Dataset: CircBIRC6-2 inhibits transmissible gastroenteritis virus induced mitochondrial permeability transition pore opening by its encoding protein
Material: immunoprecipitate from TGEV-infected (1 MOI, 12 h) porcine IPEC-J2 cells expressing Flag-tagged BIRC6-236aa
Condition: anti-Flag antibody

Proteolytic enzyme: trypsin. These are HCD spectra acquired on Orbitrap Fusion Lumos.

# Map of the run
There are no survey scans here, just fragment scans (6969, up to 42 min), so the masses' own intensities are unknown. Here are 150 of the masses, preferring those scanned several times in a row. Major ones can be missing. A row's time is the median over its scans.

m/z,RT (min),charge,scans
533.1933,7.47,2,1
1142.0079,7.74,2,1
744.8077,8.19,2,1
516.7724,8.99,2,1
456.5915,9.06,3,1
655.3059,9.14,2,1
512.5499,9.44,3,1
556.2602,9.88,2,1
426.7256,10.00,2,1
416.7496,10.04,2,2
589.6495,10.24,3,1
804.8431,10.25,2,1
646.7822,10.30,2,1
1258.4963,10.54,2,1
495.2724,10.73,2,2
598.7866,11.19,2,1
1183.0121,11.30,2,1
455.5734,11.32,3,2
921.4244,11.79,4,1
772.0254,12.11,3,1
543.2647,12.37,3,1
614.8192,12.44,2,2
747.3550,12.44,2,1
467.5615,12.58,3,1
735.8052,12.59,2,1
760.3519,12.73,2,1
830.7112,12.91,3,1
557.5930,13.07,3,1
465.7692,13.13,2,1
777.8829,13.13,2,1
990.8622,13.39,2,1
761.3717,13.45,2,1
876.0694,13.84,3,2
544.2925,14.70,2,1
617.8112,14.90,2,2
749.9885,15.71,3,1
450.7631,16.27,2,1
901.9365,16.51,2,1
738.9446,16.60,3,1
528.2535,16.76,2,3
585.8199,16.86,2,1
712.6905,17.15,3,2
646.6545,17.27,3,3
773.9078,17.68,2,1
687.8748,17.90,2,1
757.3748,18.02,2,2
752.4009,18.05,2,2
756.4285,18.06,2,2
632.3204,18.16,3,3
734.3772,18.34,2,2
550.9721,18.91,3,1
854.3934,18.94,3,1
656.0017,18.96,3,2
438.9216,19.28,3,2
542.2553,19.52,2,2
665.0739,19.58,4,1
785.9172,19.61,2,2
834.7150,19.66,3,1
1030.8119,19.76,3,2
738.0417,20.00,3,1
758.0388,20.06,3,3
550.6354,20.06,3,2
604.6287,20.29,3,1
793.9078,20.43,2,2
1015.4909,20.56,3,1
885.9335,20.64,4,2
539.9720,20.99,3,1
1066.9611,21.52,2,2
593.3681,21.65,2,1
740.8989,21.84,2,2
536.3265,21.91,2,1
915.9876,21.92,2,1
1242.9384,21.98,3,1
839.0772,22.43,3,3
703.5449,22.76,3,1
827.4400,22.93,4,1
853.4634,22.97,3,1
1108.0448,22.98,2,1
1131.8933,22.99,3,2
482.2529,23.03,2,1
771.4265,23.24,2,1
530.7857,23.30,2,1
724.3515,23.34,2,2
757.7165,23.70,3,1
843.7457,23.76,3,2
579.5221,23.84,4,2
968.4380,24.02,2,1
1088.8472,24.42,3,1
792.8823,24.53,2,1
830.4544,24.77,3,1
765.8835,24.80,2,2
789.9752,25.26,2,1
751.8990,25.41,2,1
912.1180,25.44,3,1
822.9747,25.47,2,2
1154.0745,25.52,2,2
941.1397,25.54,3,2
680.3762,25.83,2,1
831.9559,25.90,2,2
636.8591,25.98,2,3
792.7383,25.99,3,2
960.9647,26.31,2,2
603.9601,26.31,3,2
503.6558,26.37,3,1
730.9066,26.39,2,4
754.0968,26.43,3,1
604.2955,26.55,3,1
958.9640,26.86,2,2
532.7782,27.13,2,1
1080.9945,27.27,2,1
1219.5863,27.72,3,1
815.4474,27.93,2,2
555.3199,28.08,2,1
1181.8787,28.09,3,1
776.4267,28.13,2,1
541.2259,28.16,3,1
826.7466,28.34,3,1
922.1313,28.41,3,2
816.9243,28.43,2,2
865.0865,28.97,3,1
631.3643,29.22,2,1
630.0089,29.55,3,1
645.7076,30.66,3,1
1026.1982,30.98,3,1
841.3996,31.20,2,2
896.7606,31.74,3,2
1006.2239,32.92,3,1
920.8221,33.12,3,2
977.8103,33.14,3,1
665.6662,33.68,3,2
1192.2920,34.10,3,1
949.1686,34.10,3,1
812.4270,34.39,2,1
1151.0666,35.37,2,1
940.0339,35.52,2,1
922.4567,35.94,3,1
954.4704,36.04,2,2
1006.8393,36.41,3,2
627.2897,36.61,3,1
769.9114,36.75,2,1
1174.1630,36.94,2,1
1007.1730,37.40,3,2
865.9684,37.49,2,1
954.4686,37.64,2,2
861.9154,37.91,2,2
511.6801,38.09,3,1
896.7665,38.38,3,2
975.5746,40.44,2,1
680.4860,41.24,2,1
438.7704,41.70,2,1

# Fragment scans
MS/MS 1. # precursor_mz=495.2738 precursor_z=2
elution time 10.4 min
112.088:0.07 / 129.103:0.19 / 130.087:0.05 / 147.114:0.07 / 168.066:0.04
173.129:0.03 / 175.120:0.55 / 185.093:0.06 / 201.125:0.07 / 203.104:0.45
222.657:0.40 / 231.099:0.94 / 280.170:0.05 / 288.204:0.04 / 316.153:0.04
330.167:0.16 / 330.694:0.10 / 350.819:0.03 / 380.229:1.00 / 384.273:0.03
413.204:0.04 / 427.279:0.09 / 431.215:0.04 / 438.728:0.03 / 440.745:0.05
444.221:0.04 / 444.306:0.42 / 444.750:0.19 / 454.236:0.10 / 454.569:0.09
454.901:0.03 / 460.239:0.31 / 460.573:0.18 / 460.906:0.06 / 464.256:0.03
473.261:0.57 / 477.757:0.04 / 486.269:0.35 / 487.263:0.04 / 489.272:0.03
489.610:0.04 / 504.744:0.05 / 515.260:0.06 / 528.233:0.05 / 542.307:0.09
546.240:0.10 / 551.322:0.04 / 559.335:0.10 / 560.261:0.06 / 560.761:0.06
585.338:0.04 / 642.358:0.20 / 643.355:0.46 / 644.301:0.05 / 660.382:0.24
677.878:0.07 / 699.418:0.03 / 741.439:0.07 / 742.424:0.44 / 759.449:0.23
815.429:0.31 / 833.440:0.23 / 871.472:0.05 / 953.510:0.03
Candidate: TEVTDLRR
Confidence in the match: very strong
Source protein: Keratin, type I cytoskeletal 19 (A0A480NN13) (or a close relative)
Ions assigned: 112.09 -> immonium R-NH3, 173.13 -> internal-VT-CO, 175.12 -> y1, 201.13 -> internal-VT, 203.10 -> a2, 231.10 -> b2, 280.17 -> y4 2+, 316.15 -> internal-VTD, 330.17 -> b3, 330.69 -> y5 2+, 380.23 -> y6 2+, 413.20 -> b4-H2O, 427.28 -> y3-NH3, 431.22 -> b4, 444.31 -> y3, 444.75 -> y7 2+, 486.27 -> precursor-H2O 2+, 528.23 -> b5-H2O, 542.31 -> y4-NH3, 546.24 -> b5, 559.34 -> y4, 643.36 -> y5-NH3, 660.38 -> y5, 741.44 -> y6-H2O, 742.42 -> y6-NH3, 759.45 -> y6, 815.43 -> b7, 871.47 -> y7-NH3

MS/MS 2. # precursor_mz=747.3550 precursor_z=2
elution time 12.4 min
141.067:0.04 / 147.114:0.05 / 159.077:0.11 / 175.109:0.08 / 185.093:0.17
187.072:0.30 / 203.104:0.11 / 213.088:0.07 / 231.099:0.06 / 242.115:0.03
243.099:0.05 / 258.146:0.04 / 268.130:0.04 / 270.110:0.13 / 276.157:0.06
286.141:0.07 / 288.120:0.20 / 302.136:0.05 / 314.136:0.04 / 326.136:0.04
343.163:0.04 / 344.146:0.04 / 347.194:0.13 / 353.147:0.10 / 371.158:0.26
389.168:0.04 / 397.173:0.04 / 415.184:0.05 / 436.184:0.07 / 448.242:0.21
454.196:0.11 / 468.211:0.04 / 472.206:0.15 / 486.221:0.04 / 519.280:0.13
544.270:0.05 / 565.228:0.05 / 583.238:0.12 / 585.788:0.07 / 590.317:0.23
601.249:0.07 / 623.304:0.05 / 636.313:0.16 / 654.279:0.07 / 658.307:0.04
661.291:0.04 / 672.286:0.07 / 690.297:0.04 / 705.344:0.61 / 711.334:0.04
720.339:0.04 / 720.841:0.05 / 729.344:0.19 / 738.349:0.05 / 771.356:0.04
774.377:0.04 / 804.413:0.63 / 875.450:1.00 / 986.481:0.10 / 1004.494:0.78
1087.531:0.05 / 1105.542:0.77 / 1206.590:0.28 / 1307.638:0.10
Candidate: GETTTEAVDAATAEK
Confidence in the match: very strong
Source protein: Immunoglobulin G-binding protein G (spg, P06654, Streptococcus sp.), a common contaminant
Ions assigned: 147.11 -> y1, 159.08 -> a2, 175.11 -> internal-TT-CO, 185.09 -> internal-TT-H2O, 187.07 -> b2, 203.10 -> internal-TT, 213.09 -> internal-ET-H2O, 231.10 -> internal-ET, 258.15 -> y2-H2O, 270.11 -> b3-H2O, 276.16 -> y2, 286.14 -> internal-AVD, 288.12 -> b3, 302.14 -> internal-TEA, 347.19 -> y3, 371.16 -> b4-H2O, 389.17 -> b4, 415.18 -> internal-EAVD, 448.24 -> y4, 472.21 -> b5-H2O, 519.28 -> y5, 544.27 -> y11-H2O 2+, 590.32 -> y6, 601.25 -> b6-H2O, 672.29 -> b7-H2O, 690.30 -> b7, 705.34 -> y7, 738.35 -> precursor-H2O 2+, 771.36 -> b8-H2O, 804.41 -> y8, 875.45 -> y9, 986.48 -> y10-H2O, 1004.49 -> y10, 1087.53 -> y11-H2O, 1105.54 -> y11, 1206.59 -> y12, 1307.64 -> y13

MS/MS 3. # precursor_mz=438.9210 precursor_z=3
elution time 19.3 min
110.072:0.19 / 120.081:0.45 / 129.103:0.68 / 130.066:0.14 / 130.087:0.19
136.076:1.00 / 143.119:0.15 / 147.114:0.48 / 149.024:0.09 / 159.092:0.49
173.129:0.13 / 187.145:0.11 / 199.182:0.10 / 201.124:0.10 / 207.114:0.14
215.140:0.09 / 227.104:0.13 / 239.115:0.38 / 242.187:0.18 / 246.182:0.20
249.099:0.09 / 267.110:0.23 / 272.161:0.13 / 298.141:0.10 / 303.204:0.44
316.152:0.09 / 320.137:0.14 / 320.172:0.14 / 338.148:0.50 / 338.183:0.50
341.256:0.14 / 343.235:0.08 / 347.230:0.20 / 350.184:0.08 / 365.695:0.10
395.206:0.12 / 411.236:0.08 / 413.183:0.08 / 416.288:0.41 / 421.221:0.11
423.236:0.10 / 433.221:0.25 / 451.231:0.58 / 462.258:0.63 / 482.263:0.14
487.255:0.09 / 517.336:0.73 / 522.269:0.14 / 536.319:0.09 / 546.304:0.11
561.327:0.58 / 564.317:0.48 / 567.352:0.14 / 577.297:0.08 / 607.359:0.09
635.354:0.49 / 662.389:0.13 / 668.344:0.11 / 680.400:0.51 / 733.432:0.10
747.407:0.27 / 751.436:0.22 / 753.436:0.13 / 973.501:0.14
Candidate: EHALLAYTLGVK
Confidence in the match: very strong
Source protein: Elongation factor 1-alpha (EEF1A, Q0PY11)
Ions assigned: 110.07 -> immonium H, 129.10 -> y1-H2O, 130.09 -> y1-NH3, 136.08 -> immonium Y, 147.11 -> y1, 187.15 -> internal-TL-CO, 215.14 -> internal-TL, 239.12 -> a2, 246.18 -> y2, 249.10 -> b2-H2O, 267.11 -> b2, 272.16 -> internal-TLG, 303.20 -> y3, 320.14 -> b3-H2O, 338.15 -> b3, 416.29 -> y4, 423.24 -> a4, 433.22 -> b4-H2O, 451.23 -> b4, 517.34 -> y5, 536.32 -> a5, 546.30 -> b5-H2O, 564.32 -> b5, 607.36 -> a6, 635.35 -> b6, 662.39 -> y6-H2O, 680.40 -> y6, 733.43 -> y7-H2O, 751.44 -> y7

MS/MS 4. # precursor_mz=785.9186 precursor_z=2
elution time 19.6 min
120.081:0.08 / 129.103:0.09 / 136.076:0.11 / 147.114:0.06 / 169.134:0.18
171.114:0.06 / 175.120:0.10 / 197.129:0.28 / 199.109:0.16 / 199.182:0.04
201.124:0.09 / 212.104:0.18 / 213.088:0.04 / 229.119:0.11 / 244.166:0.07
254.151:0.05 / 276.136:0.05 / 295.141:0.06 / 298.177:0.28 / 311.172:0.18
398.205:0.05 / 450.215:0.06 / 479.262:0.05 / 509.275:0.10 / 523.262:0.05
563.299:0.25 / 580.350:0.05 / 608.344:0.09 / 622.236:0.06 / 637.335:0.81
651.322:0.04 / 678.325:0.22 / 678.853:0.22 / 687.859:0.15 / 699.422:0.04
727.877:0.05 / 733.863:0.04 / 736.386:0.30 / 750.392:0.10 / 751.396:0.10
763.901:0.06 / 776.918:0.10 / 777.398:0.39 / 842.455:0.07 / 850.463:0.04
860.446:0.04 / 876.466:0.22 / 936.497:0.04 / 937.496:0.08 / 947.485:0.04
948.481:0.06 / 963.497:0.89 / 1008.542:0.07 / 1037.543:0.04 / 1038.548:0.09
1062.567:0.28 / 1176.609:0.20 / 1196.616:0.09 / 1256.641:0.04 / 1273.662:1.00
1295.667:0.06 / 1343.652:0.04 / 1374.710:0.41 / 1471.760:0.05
Candidate: VPTPNVSVVDLTC(+71.04)R
Confidence in the match: moderate
Source protein: Glyceraldehyde-3-phosphate dehydrogenase (GAPDH, P00355), if the peptide is right
Ions assigned: 169.13 -> a2, 171.11 -> internal-PT-CO, 175.12 -> y1, 197.13 -> b2, 199.11 -> internal-PT, 201.12 -> internal-DL-CO, 212.10 -> internal-PN, 229.12 -> internal-DL, 298.18 -> b3, 311.17 -> internal-PNV, 398.21 -> internal-PNVS, 450.22 -> y3, 509.28 -> b5, 563.30 -> y4, 580.35 -> a6, 608.34 -> b6, 637.34 -> y11 2+, 678.33 -> y5, 678.85 -> y12-H2O 2+, 687.86 -> y12 2+, 727.88 -> y13-NH3 2+, 736.39 -> y13 2+, 776.92 -> precursor-H2O 2+, 777.40 -> y6, 876.47 -> y7, 963.50 -> y8, 1008.54 -> b10, 1062.57 -> y9, 1176.61 -> y10, 1256.64 -> y11-NH3, 1273.66 -> y11, 1374.71 -> y12, 1471.76 -> y13

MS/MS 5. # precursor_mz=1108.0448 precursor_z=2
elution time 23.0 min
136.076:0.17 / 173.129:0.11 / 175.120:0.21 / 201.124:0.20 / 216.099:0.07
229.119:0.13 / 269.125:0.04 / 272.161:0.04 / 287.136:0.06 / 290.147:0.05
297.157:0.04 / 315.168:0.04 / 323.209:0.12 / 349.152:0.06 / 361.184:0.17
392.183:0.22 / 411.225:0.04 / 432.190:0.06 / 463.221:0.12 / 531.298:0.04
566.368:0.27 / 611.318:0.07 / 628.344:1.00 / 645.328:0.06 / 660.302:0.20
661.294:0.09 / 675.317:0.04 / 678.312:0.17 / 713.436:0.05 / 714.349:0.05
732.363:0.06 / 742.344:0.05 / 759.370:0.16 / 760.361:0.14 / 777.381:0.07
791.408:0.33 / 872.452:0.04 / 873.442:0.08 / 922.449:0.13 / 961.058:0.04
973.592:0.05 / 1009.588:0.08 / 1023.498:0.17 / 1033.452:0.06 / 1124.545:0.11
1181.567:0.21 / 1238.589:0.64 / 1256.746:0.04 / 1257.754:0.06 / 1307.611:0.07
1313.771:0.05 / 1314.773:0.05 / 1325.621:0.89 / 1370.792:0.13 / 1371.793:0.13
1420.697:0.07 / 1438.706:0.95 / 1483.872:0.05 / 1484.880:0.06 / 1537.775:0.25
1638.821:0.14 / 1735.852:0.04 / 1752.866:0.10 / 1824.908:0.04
Candidate: DLYANTVLSGGTTMYPGIADR
Confidence in the match: very strong
Source protein: Actin, cytoplasmic 1 (ACTB, Q6QAQ1)
Ions assigned: 136.08 -> immonium Y, 175.12 -> y1, 201.12 -> a2, 216.10 -> internal-NT, 229.12 -> b2, 269.13 -> internal-ANT-H2O, 287.14 -> internal-ANT, 290.15 -> y2, 297.16 -> internal-NTV-H2O, 315.17 -> internal-NTV, 349.15 -> internal-YAN, 361.18 -> y3, 392.18 -> b3, 463.22 -> b4, 611.32 -> y6-NH3, 628.34 -> y6, 660.30 -> b6-H2O, 678.31 -> b6, 759.37 -> b7-H2O, 760.36 -> b7-NH3, 777.38 -> b7, 791.41 -> y7, 872.45 -> b8-H2O, 873.44 -> b8-NH3, 922.45 -> y8, 1023.50 -> y9, 1124.55 -> y10, 1181.57 -> y11, 1238.59 -> y12, 1307.61 -> y13-H2O, 1325.62 -> y13, 1420.70 -> y14-H2O, 1438.71 -> y14, 1537.78 -> y15, 1638.82 -> y16, 1735.85 -> y17-NH3, 1752.87 -> y17

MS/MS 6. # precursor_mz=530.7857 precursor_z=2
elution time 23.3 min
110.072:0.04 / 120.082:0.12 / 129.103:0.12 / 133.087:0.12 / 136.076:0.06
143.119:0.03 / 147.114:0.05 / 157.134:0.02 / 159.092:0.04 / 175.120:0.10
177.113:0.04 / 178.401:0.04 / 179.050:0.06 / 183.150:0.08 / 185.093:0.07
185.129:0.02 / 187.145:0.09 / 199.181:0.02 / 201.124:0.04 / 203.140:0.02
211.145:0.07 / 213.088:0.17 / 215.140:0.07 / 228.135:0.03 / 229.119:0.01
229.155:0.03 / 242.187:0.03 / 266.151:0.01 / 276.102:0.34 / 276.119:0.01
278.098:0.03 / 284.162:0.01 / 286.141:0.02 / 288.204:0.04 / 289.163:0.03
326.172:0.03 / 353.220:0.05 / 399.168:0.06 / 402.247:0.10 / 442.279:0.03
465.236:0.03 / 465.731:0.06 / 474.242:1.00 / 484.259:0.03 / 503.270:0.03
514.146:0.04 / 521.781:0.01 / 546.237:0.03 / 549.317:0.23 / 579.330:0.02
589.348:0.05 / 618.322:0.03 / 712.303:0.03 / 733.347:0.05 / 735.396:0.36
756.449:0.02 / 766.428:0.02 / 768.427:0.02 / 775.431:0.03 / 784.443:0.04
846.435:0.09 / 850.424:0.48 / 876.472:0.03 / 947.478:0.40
Candidate: IPDWFLNR
Confidence in the match: very strong
Source protein: Small ribosomal subunit protein uS13 (RPS18, P62272)
Ions assigned: 120.08 -> immonium F, 159.09 -> immonium W, 175.12 -> y1, 183.15 -> a2, 185.09 -> internal-PD-CO, 211.15 -> b2, 213.09 -> internal-PD, 228.14 -> internal-LN, 289.16 -> y2, 326.17 -> b3, 399.17 -> internal-PDW, 402.25 -> y3, 465.24 -> y7-H2O 2+, 465.73 -> y7-NH3 2+, 474.24 -> y7 2+, 521.78 -> precursor-H2O 2+, 546.24 -> internal-PDWF, 549.32 -> y4, 735.40 -> y5, 850.42 -> y6, 947.48 -> y7

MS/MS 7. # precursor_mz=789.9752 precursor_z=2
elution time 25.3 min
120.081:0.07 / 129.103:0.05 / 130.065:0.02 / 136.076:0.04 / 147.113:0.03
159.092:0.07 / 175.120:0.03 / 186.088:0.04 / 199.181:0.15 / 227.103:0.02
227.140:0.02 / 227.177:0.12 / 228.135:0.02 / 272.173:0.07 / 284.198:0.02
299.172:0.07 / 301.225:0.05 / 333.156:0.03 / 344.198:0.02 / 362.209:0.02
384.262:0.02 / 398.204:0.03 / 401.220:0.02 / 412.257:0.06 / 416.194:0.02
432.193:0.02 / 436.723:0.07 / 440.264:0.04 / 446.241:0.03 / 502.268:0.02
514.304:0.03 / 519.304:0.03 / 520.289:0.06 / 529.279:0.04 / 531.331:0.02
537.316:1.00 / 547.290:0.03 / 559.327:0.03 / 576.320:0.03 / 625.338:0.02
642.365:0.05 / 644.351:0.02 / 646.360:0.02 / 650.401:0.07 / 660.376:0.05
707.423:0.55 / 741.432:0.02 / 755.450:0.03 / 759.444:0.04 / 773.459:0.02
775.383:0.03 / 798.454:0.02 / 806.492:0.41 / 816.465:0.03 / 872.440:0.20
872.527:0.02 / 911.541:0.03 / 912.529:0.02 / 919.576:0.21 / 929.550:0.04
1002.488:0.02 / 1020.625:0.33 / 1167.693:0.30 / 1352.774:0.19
Candidate: LLGQFTLVGIPPAPR
Confidence in the match: very strong
Source protein: Stress-70 protein, mitochondrial (HSPA9, A0A287ADJ2)
Ions assigned: 120.08 -> immonium F, 175.12 -> y1, 186.09 -> internal-GQ, 199.18 -> a2, 227.18 -> b2, 272.17 -> y2, 284.20 -> b3, 299.17 -> internal-LGQ, 333.16 -> internal-GQF, 344.20 -> internal-FTL-H2O, 362.21 -> internal-FTL, 384.26 -> a4, 412.26 -> b4, 440.26 -> y4, 446.24 -> internal-LGQF, 520.29 -> y5-NH3, 531.33 -> a5, 537.32 -> y5, 559.33 -> b5, 642.37 -> b6-H2O, 650.40 -> y6, 660.38 -> b6, 707.42 -> y7, 755.45 -> b7-H2O, 773.46 -> b7, 806.49 -> y8, 872.53 -> b8, 911.54 -> b9-H2O, 912.53 -> b9-NH3, 919.58 -> y9, 929.55 -> b9, 1020.63 -> y10, 1167.69 -> y11, 1352.77 -> y13

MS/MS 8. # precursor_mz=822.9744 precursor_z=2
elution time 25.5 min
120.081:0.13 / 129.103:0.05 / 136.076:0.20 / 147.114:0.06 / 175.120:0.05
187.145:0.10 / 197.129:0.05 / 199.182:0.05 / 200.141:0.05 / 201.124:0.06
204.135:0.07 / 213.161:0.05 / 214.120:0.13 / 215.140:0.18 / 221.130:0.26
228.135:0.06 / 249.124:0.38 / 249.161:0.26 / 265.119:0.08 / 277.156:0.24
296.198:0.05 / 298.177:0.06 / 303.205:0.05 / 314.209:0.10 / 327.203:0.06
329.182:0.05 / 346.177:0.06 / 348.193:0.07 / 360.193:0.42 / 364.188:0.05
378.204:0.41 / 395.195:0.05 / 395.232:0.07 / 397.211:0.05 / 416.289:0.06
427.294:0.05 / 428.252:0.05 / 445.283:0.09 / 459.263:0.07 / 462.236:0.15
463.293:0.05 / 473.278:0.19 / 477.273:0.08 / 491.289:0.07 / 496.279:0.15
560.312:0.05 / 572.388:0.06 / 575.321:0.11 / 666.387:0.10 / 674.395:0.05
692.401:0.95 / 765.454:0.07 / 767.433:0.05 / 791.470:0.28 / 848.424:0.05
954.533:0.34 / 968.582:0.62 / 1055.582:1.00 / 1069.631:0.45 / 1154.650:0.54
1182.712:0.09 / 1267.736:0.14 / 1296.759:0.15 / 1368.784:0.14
Candidate: LYTLVTYVPVTTFK
Confidence in the match: strong
Source protein: Large ribosomal subunit protein eL31 (RPL31, P62901)
Ions assigned: 120.08 -> immonium F, 129.10 -> y1-H2O, 136.08 -> immonium Y, 147.11 -> y1, 187.15 -> internal-TL-CO, 197.13 -> internal-VP, 201.12 -> internal-VT, 213.16 -> internal-LV, 215.14 -> internal-TL, 221.13 -> internal-TF-CO, 249.12 -> internal-TF, 249.16 -> a2, 265.12 -> internal-YT, 277.16 -> b2, 296.20 -> internal-VPV, 298.18 -> internal-PVT, 314.21 -> internal-TLV, 346.18 -> internal-VTY-H2O, 360.19 -> b3-H2O, 364.19 -> internal-VTY, 378.20 -> b3, 395.23 -> y3, 459.26 -> internal-YVPV, 463.29 -> a4, 473.28 -> b4-H2O, 477.27 -> internal-YTLV, 491.29 -> b4, 496.28 -> y4, 674.40 -> y6-H2O, 692.40 -> y6, 791.47 -> y7, 954.53 -> y8, 1055.58 -> y9, 1154.65 -> y10, 1267.74 -> y11, 1368.78 -> y12

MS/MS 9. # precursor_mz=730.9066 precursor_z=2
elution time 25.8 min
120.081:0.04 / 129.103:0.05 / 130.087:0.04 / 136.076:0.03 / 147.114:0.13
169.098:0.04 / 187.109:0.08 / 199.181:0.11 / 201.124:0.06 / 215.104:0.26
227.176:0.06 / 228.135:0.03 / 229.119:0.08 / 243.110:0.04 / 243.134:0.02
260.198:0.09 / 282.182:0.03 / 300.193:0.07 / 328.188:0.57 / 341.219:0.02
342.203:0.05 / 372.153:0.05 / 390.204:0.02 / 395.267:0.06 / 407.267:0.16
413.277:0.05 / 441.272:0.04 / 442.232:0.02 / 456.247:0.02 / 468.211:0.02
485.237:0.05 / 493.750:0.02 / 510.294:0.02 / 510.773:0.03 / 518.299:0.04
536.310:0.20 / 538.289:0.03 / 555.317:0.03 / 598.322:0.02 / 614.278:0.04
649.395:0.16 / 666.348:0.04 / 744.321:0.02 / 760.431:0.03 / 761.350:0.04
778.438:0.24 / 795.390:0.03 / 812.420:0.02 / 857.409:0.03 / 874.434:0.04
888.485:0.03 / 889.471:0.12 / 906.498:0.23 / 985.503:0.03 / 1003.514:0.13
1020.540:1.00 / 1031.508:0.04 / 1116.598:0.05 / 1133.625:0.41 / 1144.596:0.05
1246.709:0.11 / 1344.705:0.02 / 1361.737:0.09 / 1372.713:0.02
Candidate: VDLLNQEIEFLK
Confidence in the match: very strong
Source protein: Keratin, type II cytoskeletal 2 epidermal (KRT2, P35908, Homo sapiens) (or a close relative), a common contaminant
Ions assigned: 120.08 -> immonium F, 129.10 -> y1-H2O, 130.09 -> y1-NH3, 147.11 -> y1, 187.11 -> a2, 199.18 -> internal-LL-CO, 201.12 -> internal-DL-CO, 215.10 -> b2, 227.18 -> internal-LL, 228.14 -> internal-LN, 229.12 -> internal-DL, 243.11 -> internal-NQ, 243.13 -> internal-EI, 260.20 -> y2, 300.19 -> a3, 328.19 -> b3, 341.22 -> internal-LLN, 342.20 -> internal-DLL, 372.15 -> internal-NQE, 390.20 -> internal-IEF, 407.27 -> y3, 413.28 -> a4, 441.27 -> b4, 456.25 -> internal-DLLN, 485.24 -> internal-LNQE, 510.77 -> y8 2+, 518.30 -> y4-H2O, 536.31 -> y4, 538.29 -> b5-NH3, 555.32 -> b5, 649.40 -> y5, 666.35 -> b6-NH3, 760.43 -> y6-H2O, 778.44 -> y6, 795.39 -> b7-NH3, 812.42 -> b7, 888.49 -> y7-H2O, 889.47 -> y7-NH3, 906.50 -> y7, 1003.51 -> y8-NH3, 1020.54 -> y8, 1116.60 -> y9-NH3, 1133.63 -> y9, 1246.71 -> y10, 1344.71 -> y11-NH3, 1361.74 -> y11

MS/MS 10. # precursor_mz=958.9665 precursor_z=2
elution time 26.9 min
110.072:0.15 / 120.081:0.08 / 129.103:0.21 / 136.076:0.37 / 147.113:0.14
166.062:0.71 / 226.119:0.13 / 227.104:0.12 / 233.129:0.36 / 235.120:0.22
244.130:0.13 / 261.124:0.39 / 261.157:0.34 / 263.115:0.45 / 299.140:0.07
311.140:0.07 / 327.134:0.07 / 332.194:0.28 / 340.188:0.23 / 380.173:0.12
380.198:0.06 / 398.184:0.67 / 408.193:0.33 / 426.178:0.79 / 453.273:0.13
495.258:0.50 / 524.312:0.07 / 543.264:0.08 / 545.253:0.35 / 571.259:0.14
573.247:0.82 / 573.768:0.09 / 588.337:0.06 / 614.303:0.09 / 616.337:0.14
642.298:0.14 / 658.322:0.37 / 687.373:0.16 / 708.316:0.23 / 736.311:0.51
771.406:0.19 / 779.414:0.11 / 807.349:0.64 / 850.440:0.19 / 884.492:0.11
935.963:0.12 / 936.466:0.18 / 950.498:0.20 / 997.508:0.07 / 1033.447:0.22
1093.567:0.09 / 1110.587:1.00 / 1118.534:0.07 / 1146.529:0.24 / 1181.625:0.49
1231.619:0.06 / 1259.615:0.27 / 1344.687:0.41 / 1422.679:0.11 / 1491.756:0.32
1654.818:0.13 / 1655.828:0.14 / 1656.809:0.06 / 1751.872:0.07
Candidate: (+27.99)-HPYFYAPELLYYANK
Confidence in the match: moderate
Source protein: Albumin (ALB, P02769, Bos taurus), a common contaminant, if the peptide is right
Ions assigned: 110.07 -> immonium H, 120.08 -> immonium F, 129.10 -> y1-H2O, 136.08 -> immonium Y, 147.11 -> y1, 166.06 -> b1, 227.10 -> internal-PE, 233.13 -> internal-PY-CO, 235.12 -> a2, 244.13 -> y2-NH3, 261.12 -> internal-PY, 261.16 -> y2, 263.12 -> b2, 299.14 -> internal-YY-CO, 311.14 -> internal-YF, 327.13 -> internal-YY, 332.19 -> y3, 340.19 -> internal-PEL, 398.18 -> a3, 408.19 -> internal-PYF, 426.18 -> b3, 453.27 -> internal-PELL, 495.26 -> y4, 545.25 -> a4, 571.26 -> internal-PYFY, 573.25 -> b4, 573.77 -> b9 2+, 616.34 -> internal-PELLY, 642.30 -> internal-PYFYA, 658.32 -> y5, 708.32 -> a5, 736.31 -> b5, 771.41 -> y6, 807.35 -> b6, 884.49 -> y7, 1033.45 -> b8, 1093.57 -> y9-NH3, 1110.59 -> y9, 1118.53 -> a9, 1146.53 -> b9, 1181.63 -> y10, 1231.62 -> a10, 1259.62 -> b10, 1344.69 -> y11, 1422.68 -> b11, 1491.76 -> y12, 1654.82 -> y13, 1655.83 -> y13 M+1, 1751.87 -> y14

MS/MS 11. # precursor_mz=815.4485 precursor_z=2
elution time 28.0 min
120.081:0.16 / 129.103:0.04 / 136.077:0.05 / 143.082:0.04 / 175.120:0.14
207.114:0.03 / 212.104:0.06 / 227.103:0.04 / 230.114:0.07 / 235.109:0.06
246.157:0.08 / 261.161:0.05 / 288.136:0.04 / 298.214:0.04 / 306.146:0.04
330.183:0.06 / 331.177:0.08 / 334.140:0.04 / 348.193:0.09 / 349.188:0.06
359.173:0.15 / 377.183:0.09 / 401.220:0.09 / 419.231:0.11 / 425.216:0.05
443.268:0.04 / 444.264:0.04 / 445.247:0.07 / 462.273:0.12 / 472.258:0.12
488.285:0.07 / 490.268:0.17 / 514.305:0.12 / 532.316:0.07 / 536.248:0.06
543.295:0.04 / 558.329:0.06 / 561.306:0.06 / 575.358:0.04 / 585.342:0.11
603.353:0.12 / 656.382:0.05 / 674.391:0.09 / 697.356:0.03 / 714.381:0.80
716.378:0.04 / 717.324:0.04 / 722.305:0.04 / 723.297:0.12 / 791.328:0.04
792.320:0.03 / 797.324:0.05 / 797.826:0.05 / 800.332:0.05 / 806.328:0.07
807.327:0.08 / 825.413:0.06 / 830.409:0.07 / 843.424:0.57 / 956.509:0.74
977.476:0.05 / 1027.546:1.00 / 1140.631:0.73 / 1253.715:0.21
Candidate: AASFLLALEPELEAR
Confidence in the match: very strong
Source protein: Dolichyl-diphosphooligosaccharide--protein glycosyltransferase subunit 1 (RPN1, Q9GMB0)
Ions assigned: 120.08 -> immonium F, 143.08 -> b2, 175.12 -> y1, 207.11 -> internal-SF-CO, 212.10 -> b3-H2O, 227.10 -> internal-EP, 230.11 -> b3, 235.11 -> internal-SF, 246.16 -> y2, 261.16 -> internal-FL, 288.14 -> internal-ASF-H2O, 298.21 -> internal-LLA, 306.15 -> internal-ASF, 330.18 -> internal-SFL-H2O, 348.19 -> internal-SFL, 349.19 -> a4, 359.17 -> b4-H2O, 377.18 -> b4, 419.23 -> internal-ASFL, 462.27 -> a5, 472.26 -> b5-H2O, 488.29 -> y4, 490.27 -> b5, 575.36 -> a6, 585.34 -> b6-H2O, 603.35 -> b6, 656.38 -> b7-H2O, 674.39 -> b7, 697.36 -> y6-NH3, 714.38 -> y6, 825.41 -> y7-H2O, 843.42 -> y7, 956.51 -> y8, 1027.55 -> y9, 1140.63 -> y10, 1253.72 -> y11

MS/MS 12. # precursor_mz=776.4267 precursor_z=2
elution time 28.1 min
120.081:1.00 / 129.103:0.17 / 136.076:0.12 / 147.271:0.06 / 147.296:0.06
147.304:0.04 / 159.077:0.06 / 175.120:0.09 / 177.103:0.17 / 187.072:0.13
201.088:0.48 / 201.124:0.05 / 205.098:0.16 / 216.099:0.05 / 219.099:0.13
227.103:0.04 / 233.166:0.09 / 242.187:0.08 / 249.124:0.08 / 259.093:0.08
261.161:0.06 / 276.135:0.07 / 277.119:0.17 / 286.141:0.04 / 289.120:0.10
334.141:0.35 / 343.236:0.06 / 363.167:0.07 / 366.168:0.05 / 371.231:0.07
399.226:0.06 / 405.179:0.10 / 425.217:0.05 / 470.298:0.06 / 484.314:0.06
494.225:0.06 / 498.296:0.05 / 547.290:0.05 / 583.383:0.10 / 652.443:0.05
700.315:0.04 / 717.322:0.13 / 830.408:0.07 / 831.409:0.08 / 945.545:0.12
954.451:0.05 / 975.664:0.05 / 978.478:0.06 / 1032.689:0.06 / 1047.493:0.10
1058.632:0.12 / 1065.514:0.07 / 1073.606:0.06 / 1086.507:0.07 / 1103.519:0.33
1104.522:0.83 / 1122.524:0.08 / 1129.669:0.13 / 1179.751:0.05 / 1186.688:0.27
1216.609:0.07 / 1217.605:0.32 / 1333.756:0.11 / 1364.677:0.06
Candidate: LKEIVTNFLAGFEA
Confidence in the match: very strong
Source protein: ATP synthase F(1) complex subunit alpha, mitochondrial (ATP5F1A, P80021)
Ions assigned: 120.08 -> immonium F, 201.09 -> y2-H2O, 219.10 -> y2, 242.19 -> b2, 276.14 -> internal-AGF, 334.14 -> internal-GFE, 343.24 -> a3, 363.17 -> internal-TNF, 366.17 -> y3, 371.23 -> b3, 405.18 -> y4-H2O, 470.30 -> internal-KEIV, 484.31 -> b4, 494.23 -> y5, 583.38 -> b5, 945.55 -> b8, 1058.63 -> b9, 1129.67 -> b10, 1186.69 -> b11, 1333.76 -> b12

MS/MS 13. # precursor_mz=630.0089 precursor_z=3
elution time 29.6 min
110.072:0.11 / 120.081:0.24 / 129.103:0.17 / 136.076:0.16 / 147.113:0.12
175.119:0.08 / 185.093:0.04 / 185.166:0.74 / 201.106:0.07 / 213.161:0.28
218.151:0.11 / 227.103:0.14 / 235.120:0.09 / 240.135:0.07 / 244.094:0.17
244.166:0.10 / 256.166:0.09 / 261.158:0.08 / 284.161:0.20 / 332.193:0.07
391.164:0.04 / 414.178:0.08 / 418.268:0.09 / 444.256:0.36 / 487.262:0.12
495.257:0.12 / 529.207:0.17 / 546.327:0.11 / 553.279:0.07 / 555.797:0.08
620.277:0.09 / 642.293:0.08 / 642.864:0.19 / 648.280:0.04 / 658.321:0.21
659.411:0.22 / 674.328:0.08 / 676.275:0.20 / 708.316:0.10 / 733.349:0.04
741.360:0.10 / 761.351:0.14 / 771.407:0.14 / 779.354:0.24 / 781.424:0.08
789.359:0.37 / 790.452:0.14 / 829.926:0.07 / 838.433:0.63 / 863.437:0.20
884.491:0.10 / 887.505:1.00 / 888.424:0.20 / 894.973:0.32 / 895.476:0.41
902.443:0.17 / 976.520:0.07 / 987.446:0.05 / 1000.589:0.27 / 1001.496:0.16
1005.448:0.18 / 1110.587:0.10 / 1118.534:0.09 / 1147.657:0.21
Candidate: VLDFEHFLPMLQTVAK
Confidence in the match: very strong
Source protein: Myosin light polypeptide 6 (MYL6, P60662)
Ions assigned: 110.07 -> immonium H, 120.08 -> immonium F, 129.10 -> y1-H2O, 147.11 -> y1, 185.17 -> a2, 213.16 -> b2, 218.15 -> y2, 414.18 -> internal-FEH, 418.27 -> y4, 444.26 -> y8 2+, 529.21 -> internal-DFEH, 546.33 -> y5, 642.86 -> y11 2+, 659.41 -> y6, 741.36 -> b6, 790.45 -> y7, 829.93 -> y14-NH3 2+, 838.43 -> y14 2+, 887.51 -> y8, 888.42 -> b7, 894.97 -> y15 2+, 895.48 -> y15 2+ M+1, 1000.59 -> y9, 1147.66 -> y10

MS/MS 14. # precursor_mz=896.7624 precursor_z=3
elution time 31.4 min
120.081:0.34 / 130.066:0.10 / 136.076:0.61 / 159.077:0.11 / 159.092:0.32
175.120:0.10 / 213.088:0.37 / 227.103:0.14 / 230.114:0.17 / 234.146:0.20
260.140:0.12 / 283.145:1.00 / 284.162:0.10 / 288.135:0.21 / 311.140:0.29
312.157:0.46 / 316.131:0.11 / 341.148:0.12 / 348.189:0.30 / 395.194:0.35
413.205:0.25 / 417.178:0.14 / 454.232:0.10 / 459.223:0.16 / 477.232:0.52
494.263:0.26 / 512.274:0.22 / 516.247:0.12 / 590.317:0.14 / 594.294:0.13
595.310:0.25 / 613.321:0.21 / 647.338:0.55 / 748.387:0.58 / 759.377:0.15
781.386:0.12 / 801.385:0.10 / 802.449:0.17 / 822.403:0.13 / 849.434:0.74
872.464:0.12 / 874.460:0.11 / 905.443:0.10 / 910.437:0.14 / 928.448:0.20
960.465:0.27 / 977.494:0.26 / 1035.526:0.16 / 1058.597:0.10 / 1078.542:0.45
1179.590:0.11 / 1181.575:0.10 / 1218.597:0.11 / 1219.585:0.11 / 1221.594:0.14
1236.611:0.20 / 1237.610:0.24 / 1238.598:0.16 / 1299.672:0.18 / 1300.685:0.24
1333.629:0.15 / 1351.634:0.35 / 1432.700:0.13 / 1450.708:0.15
Candidate: YFPDVTVTWEVDGTTQTTGIENSK
Confidence in the match: very strong
Ions assigned: 120.08 -> immonium F, 136.08 -> immonium Y, 159.08 -> internal-GT, 159.09 -> immonium W, 213.09 -> internal-PD, 230.11 -> y4-H2O 2+, 234.15 -> y2, 260.14 -> internal-TW-CO, 283.15 -> a2, 288.14 -> internal-TW, 311.14 -> b2, 312.16 -> internal-PDV, 316.13 -> internal-WE, 348.19 -> y3, 413.21 -> internal-PDVT, 417.18 -> internal-TWE, 459.22 -> y4-H2O, 477.23 -> y4, 512.27 -> internal-PDVTV, 516.25 -> internal-VTWE, 590.32 -> y5, 613.32 -> internal-PDVTVT, 647.34 -> y6, 748.39 -> y7, 822.40 -> b7, 849.43 -> y8, 905.44 -> b8-H2O, 960.47 -> y9-NH3, 977.49 -> y9, 1078.54 -> y10, 1179.59 -> y11, 1218.60 -> y12-H2O, 1219.59 -> y12-NH3, 1236.61 -> y12, 1237.61 -> y12 M+1, 1333.63 -> y13-H2O, 1351.63 -> y13, 1432.70 -> y14-H2O, 1450.71 -> y14

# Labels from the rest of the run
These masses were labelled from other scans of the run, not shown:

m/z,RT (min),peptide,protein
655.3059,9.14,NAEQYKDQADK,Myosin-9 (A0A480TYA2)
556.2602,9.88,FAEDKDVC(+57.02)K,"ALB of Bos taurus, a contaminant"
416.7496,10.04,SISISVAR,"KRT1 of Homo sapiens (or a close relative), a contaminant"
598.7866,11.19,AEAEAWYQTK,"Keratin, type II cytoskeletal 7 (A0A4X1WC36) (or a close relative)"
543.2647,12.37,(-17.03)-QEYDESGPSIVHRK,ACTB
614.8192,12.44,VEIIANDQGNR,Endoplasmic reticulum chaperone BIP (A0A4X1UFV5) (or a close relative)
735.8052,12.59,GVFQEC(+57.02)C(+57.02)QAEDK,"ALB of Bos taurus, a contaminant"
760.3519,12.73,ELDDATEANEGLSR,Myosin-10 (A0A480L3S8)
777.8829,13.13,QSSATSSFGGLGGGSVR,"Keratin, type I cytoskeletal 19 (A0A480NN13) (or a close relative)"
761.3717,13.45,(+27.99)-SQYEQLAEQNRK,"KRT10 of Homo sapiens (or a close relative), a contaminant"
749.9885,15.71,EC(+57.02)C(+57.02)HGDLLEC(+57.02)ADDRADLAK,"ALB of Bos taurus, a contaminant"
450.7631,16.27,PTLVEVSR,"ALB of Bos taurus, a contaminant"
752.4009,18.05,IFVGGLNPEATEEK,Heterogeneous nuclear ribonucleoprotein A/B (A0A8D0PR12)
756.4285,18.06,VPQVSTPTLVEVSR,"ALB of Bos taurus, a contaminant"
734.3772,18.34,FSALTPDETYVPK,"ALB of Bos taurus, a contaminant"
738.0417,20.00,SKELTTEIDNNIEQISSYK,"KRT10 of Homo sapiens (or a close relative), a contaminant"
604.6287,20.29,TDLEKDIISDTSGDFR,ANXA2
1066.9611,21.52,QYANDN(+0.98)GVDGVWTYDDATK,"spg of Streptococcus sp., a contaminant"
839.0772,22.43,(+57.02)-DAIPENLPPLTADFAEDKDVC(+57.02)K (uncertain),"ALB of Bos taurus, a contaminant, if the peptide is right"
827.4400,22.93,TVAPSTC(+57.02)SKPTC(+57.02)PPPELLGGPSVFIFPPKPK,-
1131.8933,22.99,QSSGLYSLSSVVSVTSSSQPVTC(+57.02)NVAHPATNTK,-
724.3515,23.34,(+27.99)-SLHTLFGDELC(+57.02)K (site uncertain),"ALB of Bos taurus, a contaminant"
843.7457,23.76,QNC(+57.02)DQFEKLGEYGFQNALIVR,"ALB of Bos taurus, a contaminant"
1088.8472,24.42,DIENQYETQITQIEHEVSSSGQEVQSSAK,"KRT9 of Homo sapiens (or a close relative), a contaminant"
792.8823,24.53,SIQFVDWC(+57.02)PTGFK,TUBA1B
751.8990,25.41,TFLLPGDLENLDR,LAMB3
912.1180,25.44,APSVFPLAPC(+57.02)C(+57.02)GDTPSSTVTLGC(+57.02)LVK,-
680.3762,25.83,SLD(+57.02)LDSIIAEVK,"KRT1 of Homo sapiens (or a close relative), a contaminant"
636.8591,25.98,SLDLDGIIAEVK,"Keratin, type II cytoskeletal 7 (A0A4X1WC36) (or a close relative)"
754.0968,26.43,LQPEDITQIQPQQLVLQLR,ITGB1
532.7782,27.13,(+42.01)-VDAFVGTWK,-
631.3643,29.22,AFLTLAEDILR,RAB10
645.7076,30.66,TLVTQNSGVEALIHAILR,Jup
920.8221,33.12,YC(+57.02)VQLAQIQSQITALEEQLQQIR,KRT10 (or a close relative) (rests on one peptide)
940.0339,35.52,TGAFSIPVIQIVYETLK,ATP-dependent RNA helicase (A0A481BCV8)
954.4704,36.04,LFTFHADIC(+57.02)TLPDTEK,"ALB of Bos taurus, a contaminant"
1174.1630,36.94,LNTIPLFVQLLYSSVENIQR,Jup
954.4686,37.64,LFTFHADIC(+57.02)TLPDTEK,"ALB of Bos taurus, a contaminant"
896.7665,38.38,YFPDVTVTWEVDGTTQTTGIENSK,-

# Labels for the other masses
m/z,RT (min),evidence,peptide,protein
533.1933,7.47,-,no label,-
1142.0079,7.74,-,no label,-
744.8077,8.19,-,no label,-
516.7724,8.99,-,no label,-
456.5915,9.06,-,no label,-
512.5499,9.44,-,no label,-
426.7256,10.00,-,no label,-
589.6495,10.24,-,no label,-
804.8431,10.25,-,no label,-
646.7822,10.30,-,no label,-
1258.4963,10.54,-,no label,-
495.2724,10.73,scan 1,TEVTDLRR,"Keratin, type I cytoskeletal 19 (A0A480NN13) (or a close relative)"
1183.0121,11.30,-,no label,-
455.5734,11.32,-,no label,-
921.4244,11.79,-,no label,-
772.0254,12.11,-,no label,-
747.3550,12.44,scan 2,GETTTEAVDAATAEK,"spg of Streptococcus sp., a contaminant"
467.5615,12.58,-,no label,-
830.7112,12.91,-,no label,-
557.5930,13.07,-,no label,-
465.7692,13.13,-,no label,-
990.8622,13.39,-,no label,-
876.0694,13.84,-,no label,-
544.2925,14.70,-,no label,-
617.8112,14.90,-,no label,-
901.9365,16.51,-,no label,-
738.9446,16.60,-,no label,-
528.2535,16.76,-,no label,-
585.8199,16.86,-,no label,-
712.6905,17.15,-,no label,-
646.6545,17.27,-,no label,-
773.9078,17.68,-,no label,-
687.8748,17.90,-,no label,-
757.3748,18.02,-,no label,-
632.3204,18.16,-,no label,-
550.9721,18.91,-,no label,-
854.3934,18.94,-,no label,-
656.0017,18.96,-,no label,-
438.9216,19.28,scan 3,EHALLAYTLGVK,EEF1A
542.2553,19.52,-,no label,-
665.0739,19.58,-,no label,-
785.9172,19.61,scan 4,VPTPNVSVVDLTC(+71.04)R (uncertain),"GAPDH, if the peptide is right"
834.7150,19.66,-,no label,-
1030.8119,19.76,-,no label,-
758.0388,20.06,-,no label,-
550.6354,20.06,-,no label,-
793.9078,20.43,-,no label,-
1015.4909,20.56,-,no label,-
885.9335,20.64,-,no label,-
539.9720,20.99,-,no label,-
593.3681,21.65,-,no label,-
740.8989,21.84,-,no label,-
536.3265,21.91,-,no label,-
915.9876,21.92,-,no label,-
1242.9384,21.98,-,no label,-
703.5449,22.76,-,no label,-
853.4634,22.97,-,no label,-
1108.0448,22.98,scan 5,DLYANTVLSGGTTMYPGIADR,ACTB
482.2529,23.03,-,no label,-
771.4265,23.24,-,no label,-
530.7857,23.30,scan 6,IPDWFLNR,RPS18
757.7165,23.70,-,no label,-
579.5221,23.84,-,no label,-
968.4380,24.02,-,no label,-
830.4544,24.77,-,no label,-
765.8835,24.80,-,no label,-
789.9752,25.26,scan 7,LLGQFTLVGIPPAPR,HSPA9
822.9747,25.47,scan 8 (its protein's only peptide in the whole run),LYTLVTYVPVTTFK,RPL31 (rests on one peptide)
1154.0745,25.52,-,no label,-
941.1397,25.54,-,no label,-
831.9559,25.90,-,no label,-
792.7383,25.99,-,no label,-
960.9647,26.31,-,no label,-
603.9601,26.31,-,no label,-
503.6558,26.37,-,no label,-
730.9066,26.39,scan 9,VDLLNQEIEFLK,"KRT2 of Homo sapiens (or a close relative), a contaminant"
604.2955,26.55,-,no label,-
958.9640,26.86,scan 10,(+27.99)-HPYFYAPELLYYANK (uncertain),"ALB of Bos taurus, a contaminant, if the peptide is right"
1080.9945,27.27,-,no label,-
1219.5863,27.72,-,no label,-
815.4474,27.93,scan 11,AASFLLALEPELEAR,RPN1
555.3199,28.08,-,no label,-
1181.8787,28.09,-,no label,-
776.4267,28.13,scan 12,LKEIVTNFLAGFEA,ATP5F1A
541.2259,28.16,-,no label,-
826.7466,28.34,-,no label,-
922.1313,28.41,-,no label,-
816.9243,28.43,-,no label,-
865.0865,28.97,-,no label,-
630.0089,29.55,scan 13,VLDFEHFLPMLQTVAK,MYL6
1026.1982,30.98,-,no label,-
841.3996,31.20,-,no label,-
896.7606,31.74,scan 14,YFPDVTVTWEVDGTTQTTGIENSK,-
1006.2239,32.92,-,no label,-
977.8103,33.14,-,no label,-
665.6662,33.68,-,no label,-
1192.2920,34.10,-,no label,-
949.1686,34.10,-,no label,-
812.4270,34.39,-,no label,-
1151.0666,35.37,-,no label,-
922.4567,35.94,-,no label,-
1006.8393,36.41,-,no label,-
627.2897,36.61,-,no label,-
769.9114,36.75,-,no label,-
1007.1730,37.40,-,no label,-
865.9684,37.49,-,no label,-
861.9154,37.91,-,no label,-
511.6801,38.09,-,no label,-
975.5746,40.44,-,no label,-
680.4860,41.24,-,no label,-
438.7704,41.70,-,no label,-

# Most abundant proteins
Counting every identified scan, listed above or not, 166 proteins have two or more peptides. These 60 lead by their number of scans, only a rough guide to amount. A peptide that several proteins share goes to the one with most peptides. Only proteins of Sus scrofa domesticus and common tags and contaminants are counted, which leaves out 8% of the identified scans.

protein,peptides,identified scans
"Albumin (ALB, P02769, Bos taurus), a common contaminant",103,593
"Keratin, type II cytoskeletal 1 (KRT1, P04264, Homo sapiens), a common contaminant",48,124
"Keratin, type I cytoskeletal 10 (KRT10, P13645, Homo sapiens), a common contaminant",40,101
"Actin, cytoplasmic 1 (ACTB, Q6QAQ1)",27,81
Myosin-9 (A0A480TYA2),63,76
"Keratin, type I cytoskeletal 9 (KRT9, P35527, Homo sapiens), a common contaminant",36,75
"Keratin, type II cytoskeletal 7 (A0A4X1WC36)",43,67
"Keratin, type II cytoskeletal 2 epidermal (KRT2, P35908, Homo sapiens), a common contaminant",34,48
"Keratin 18 (KRT18, A0A4X1WBK2)",22,36
"Alpha-S1-casein (CSN1S1, P02662, Bos taurus), a common contaminant",7,35
"Keratin, type I cytoskeletal 19 (A0A480NN13)",25,33
"Immunoglobulin G-binding protein G (spg, P06654, Streptococcus sp.), a common contaminant",11,30
"Keratin, type II cytoskeletal 8 (A0A480KAI2)",16,27
Endoplasmic reticulum chaperone BIP (A0A4X1UFV5),19,25
"Stress-70 protein, mitochondrial (HSPA9, A0A287ADJ2)",18,22
"Elongation factor 1-gamma (EEF1G, Q29387)",18,21
"Annexin A2 (ANXA2, P19620)",17,21
Granulin (A0A8D1HG77),14,21
"Pyruvate kinase (PKM, A0A0B8S031)",17,20
"Keratin, type II cytoskeletal 5 (KRT5, P13647, Homo sapiens), a common contaminant",15,19
"Elongation factor 1-alpha (EEF1A, Q0PY11)",13,18
"Tropomyosin 3 (TPM3, A0A0B8RZ16)",16,16
"Heat shock protein family A (Hsp70) member 8 (HSPA8, A0A286ZWK2)",15,16
"Keratin, type I cytoskeletal 14 (KRT14, P02533, Homo sapiens), a common contaminant",14,16
"ATP synthase subunit beta (ATP5F1B, K7GLT8)",12,14
Nucleolin (A0A480E602),10,14
"Alpha-S2-casein (CSN1S2, P02663, Bos taurus), a common contaminant",8,14
General transcription factor II-I (A0A8D0HYJ6),13,13
"Beta-lactoglobulin (LGB, P02754, Bos taurus), a common contaminant",6,13
"ATP synthase F(1) complex subunit alpha, mitochondrial (ATP5F1A, P80021)",12,12
"Tubulin alpha-1B chain (TUBA1B, Q2XVP4)",12,12
"Kappa-casein (CSN3, P02668, Bos taurus), a common contaminant",7,12
"Coronin (CORO1C, A0A8D1BY18)",10,11
Trypsin (P00761),5,11
"60 kDa heat shock protein, mitochondrial (F1SMZ7)",10,10
"Tubulin beta chain (TUBB, Q767L7)",8,10
"Glyceraldehyde-3-phosphate dehydrogenase (GAPDH, P00355)",6,10
"Annexin A1 (ANXA1, P19619)",8,9
"Cofilin-1 (CFL1, P10668)",8,9
Alpha-actinin-1 (A0A8D0Z9E8),8,8
"Non-selective voltage-gated ion channel VDAC2 (VDAC2, Q9MZ15)",7,8
"Protein disulfide-isomerase (P4HB, A0A8D1DZH8)",6,8
"Endoplasmin (HSP90B1, Q29092)",7,7
"Ras GTPase-activating-like protein IQGAP1 (ZNF774, A0A8D1QUC7)",7,7
"Myosin light polypeptide 6 (MYL6, P60662)",6,7
"Dolichyl-diphosphooligosaccharide--protein glycosyltransferase subunit 1 (RPN1, Q9GMB0)",6,7
"Keratin, type I cytoskeletal 16 (KRT16, P08779, Homo sapiens), a common contaminant",6,6
"phosphopyruvate hydratase (ENO1, A0A0B8RSY9)",6,6
RRM domain-containing protein (A0A8D0NKF7),6,6
"Heterogeneous nuclear ribonucleoprotein K (HNRNPK, A0A8D0RY22)",6,6
"Cytochrome c1, heme protein, mitochondrial (CYC1, A0A287AZF9)",6,6
Small ribosomal subunit protein uS7 (A0A8D1I5A1),6,6
"Clathrin heavy chain (CLTC, A0A8D1AA85)",6,6
"Small ribosomal subunit protein uS13 (RPS18, P62272)",5,6
"Beta-casein (CSN2, P02666, Bos taurus), a common contaminant",5,6
"40S ribosomal protein S8 (RPS8, A0A4X1W9D1)",5,6
"Myosin light chain 12A (MYL12A, F2Z5V6)",4,6
"Aspartate aminotransferase, mitochondrial (GOT2, P00506)",5,5
"Heat shock protein HSP 90-alpha (HSP90AA1, O02705)",5,5
"Dolichyl-diphosphooligosaccharide--protein glycosyltransferase subunit 2 (RPN2, Q9GL01)",5,5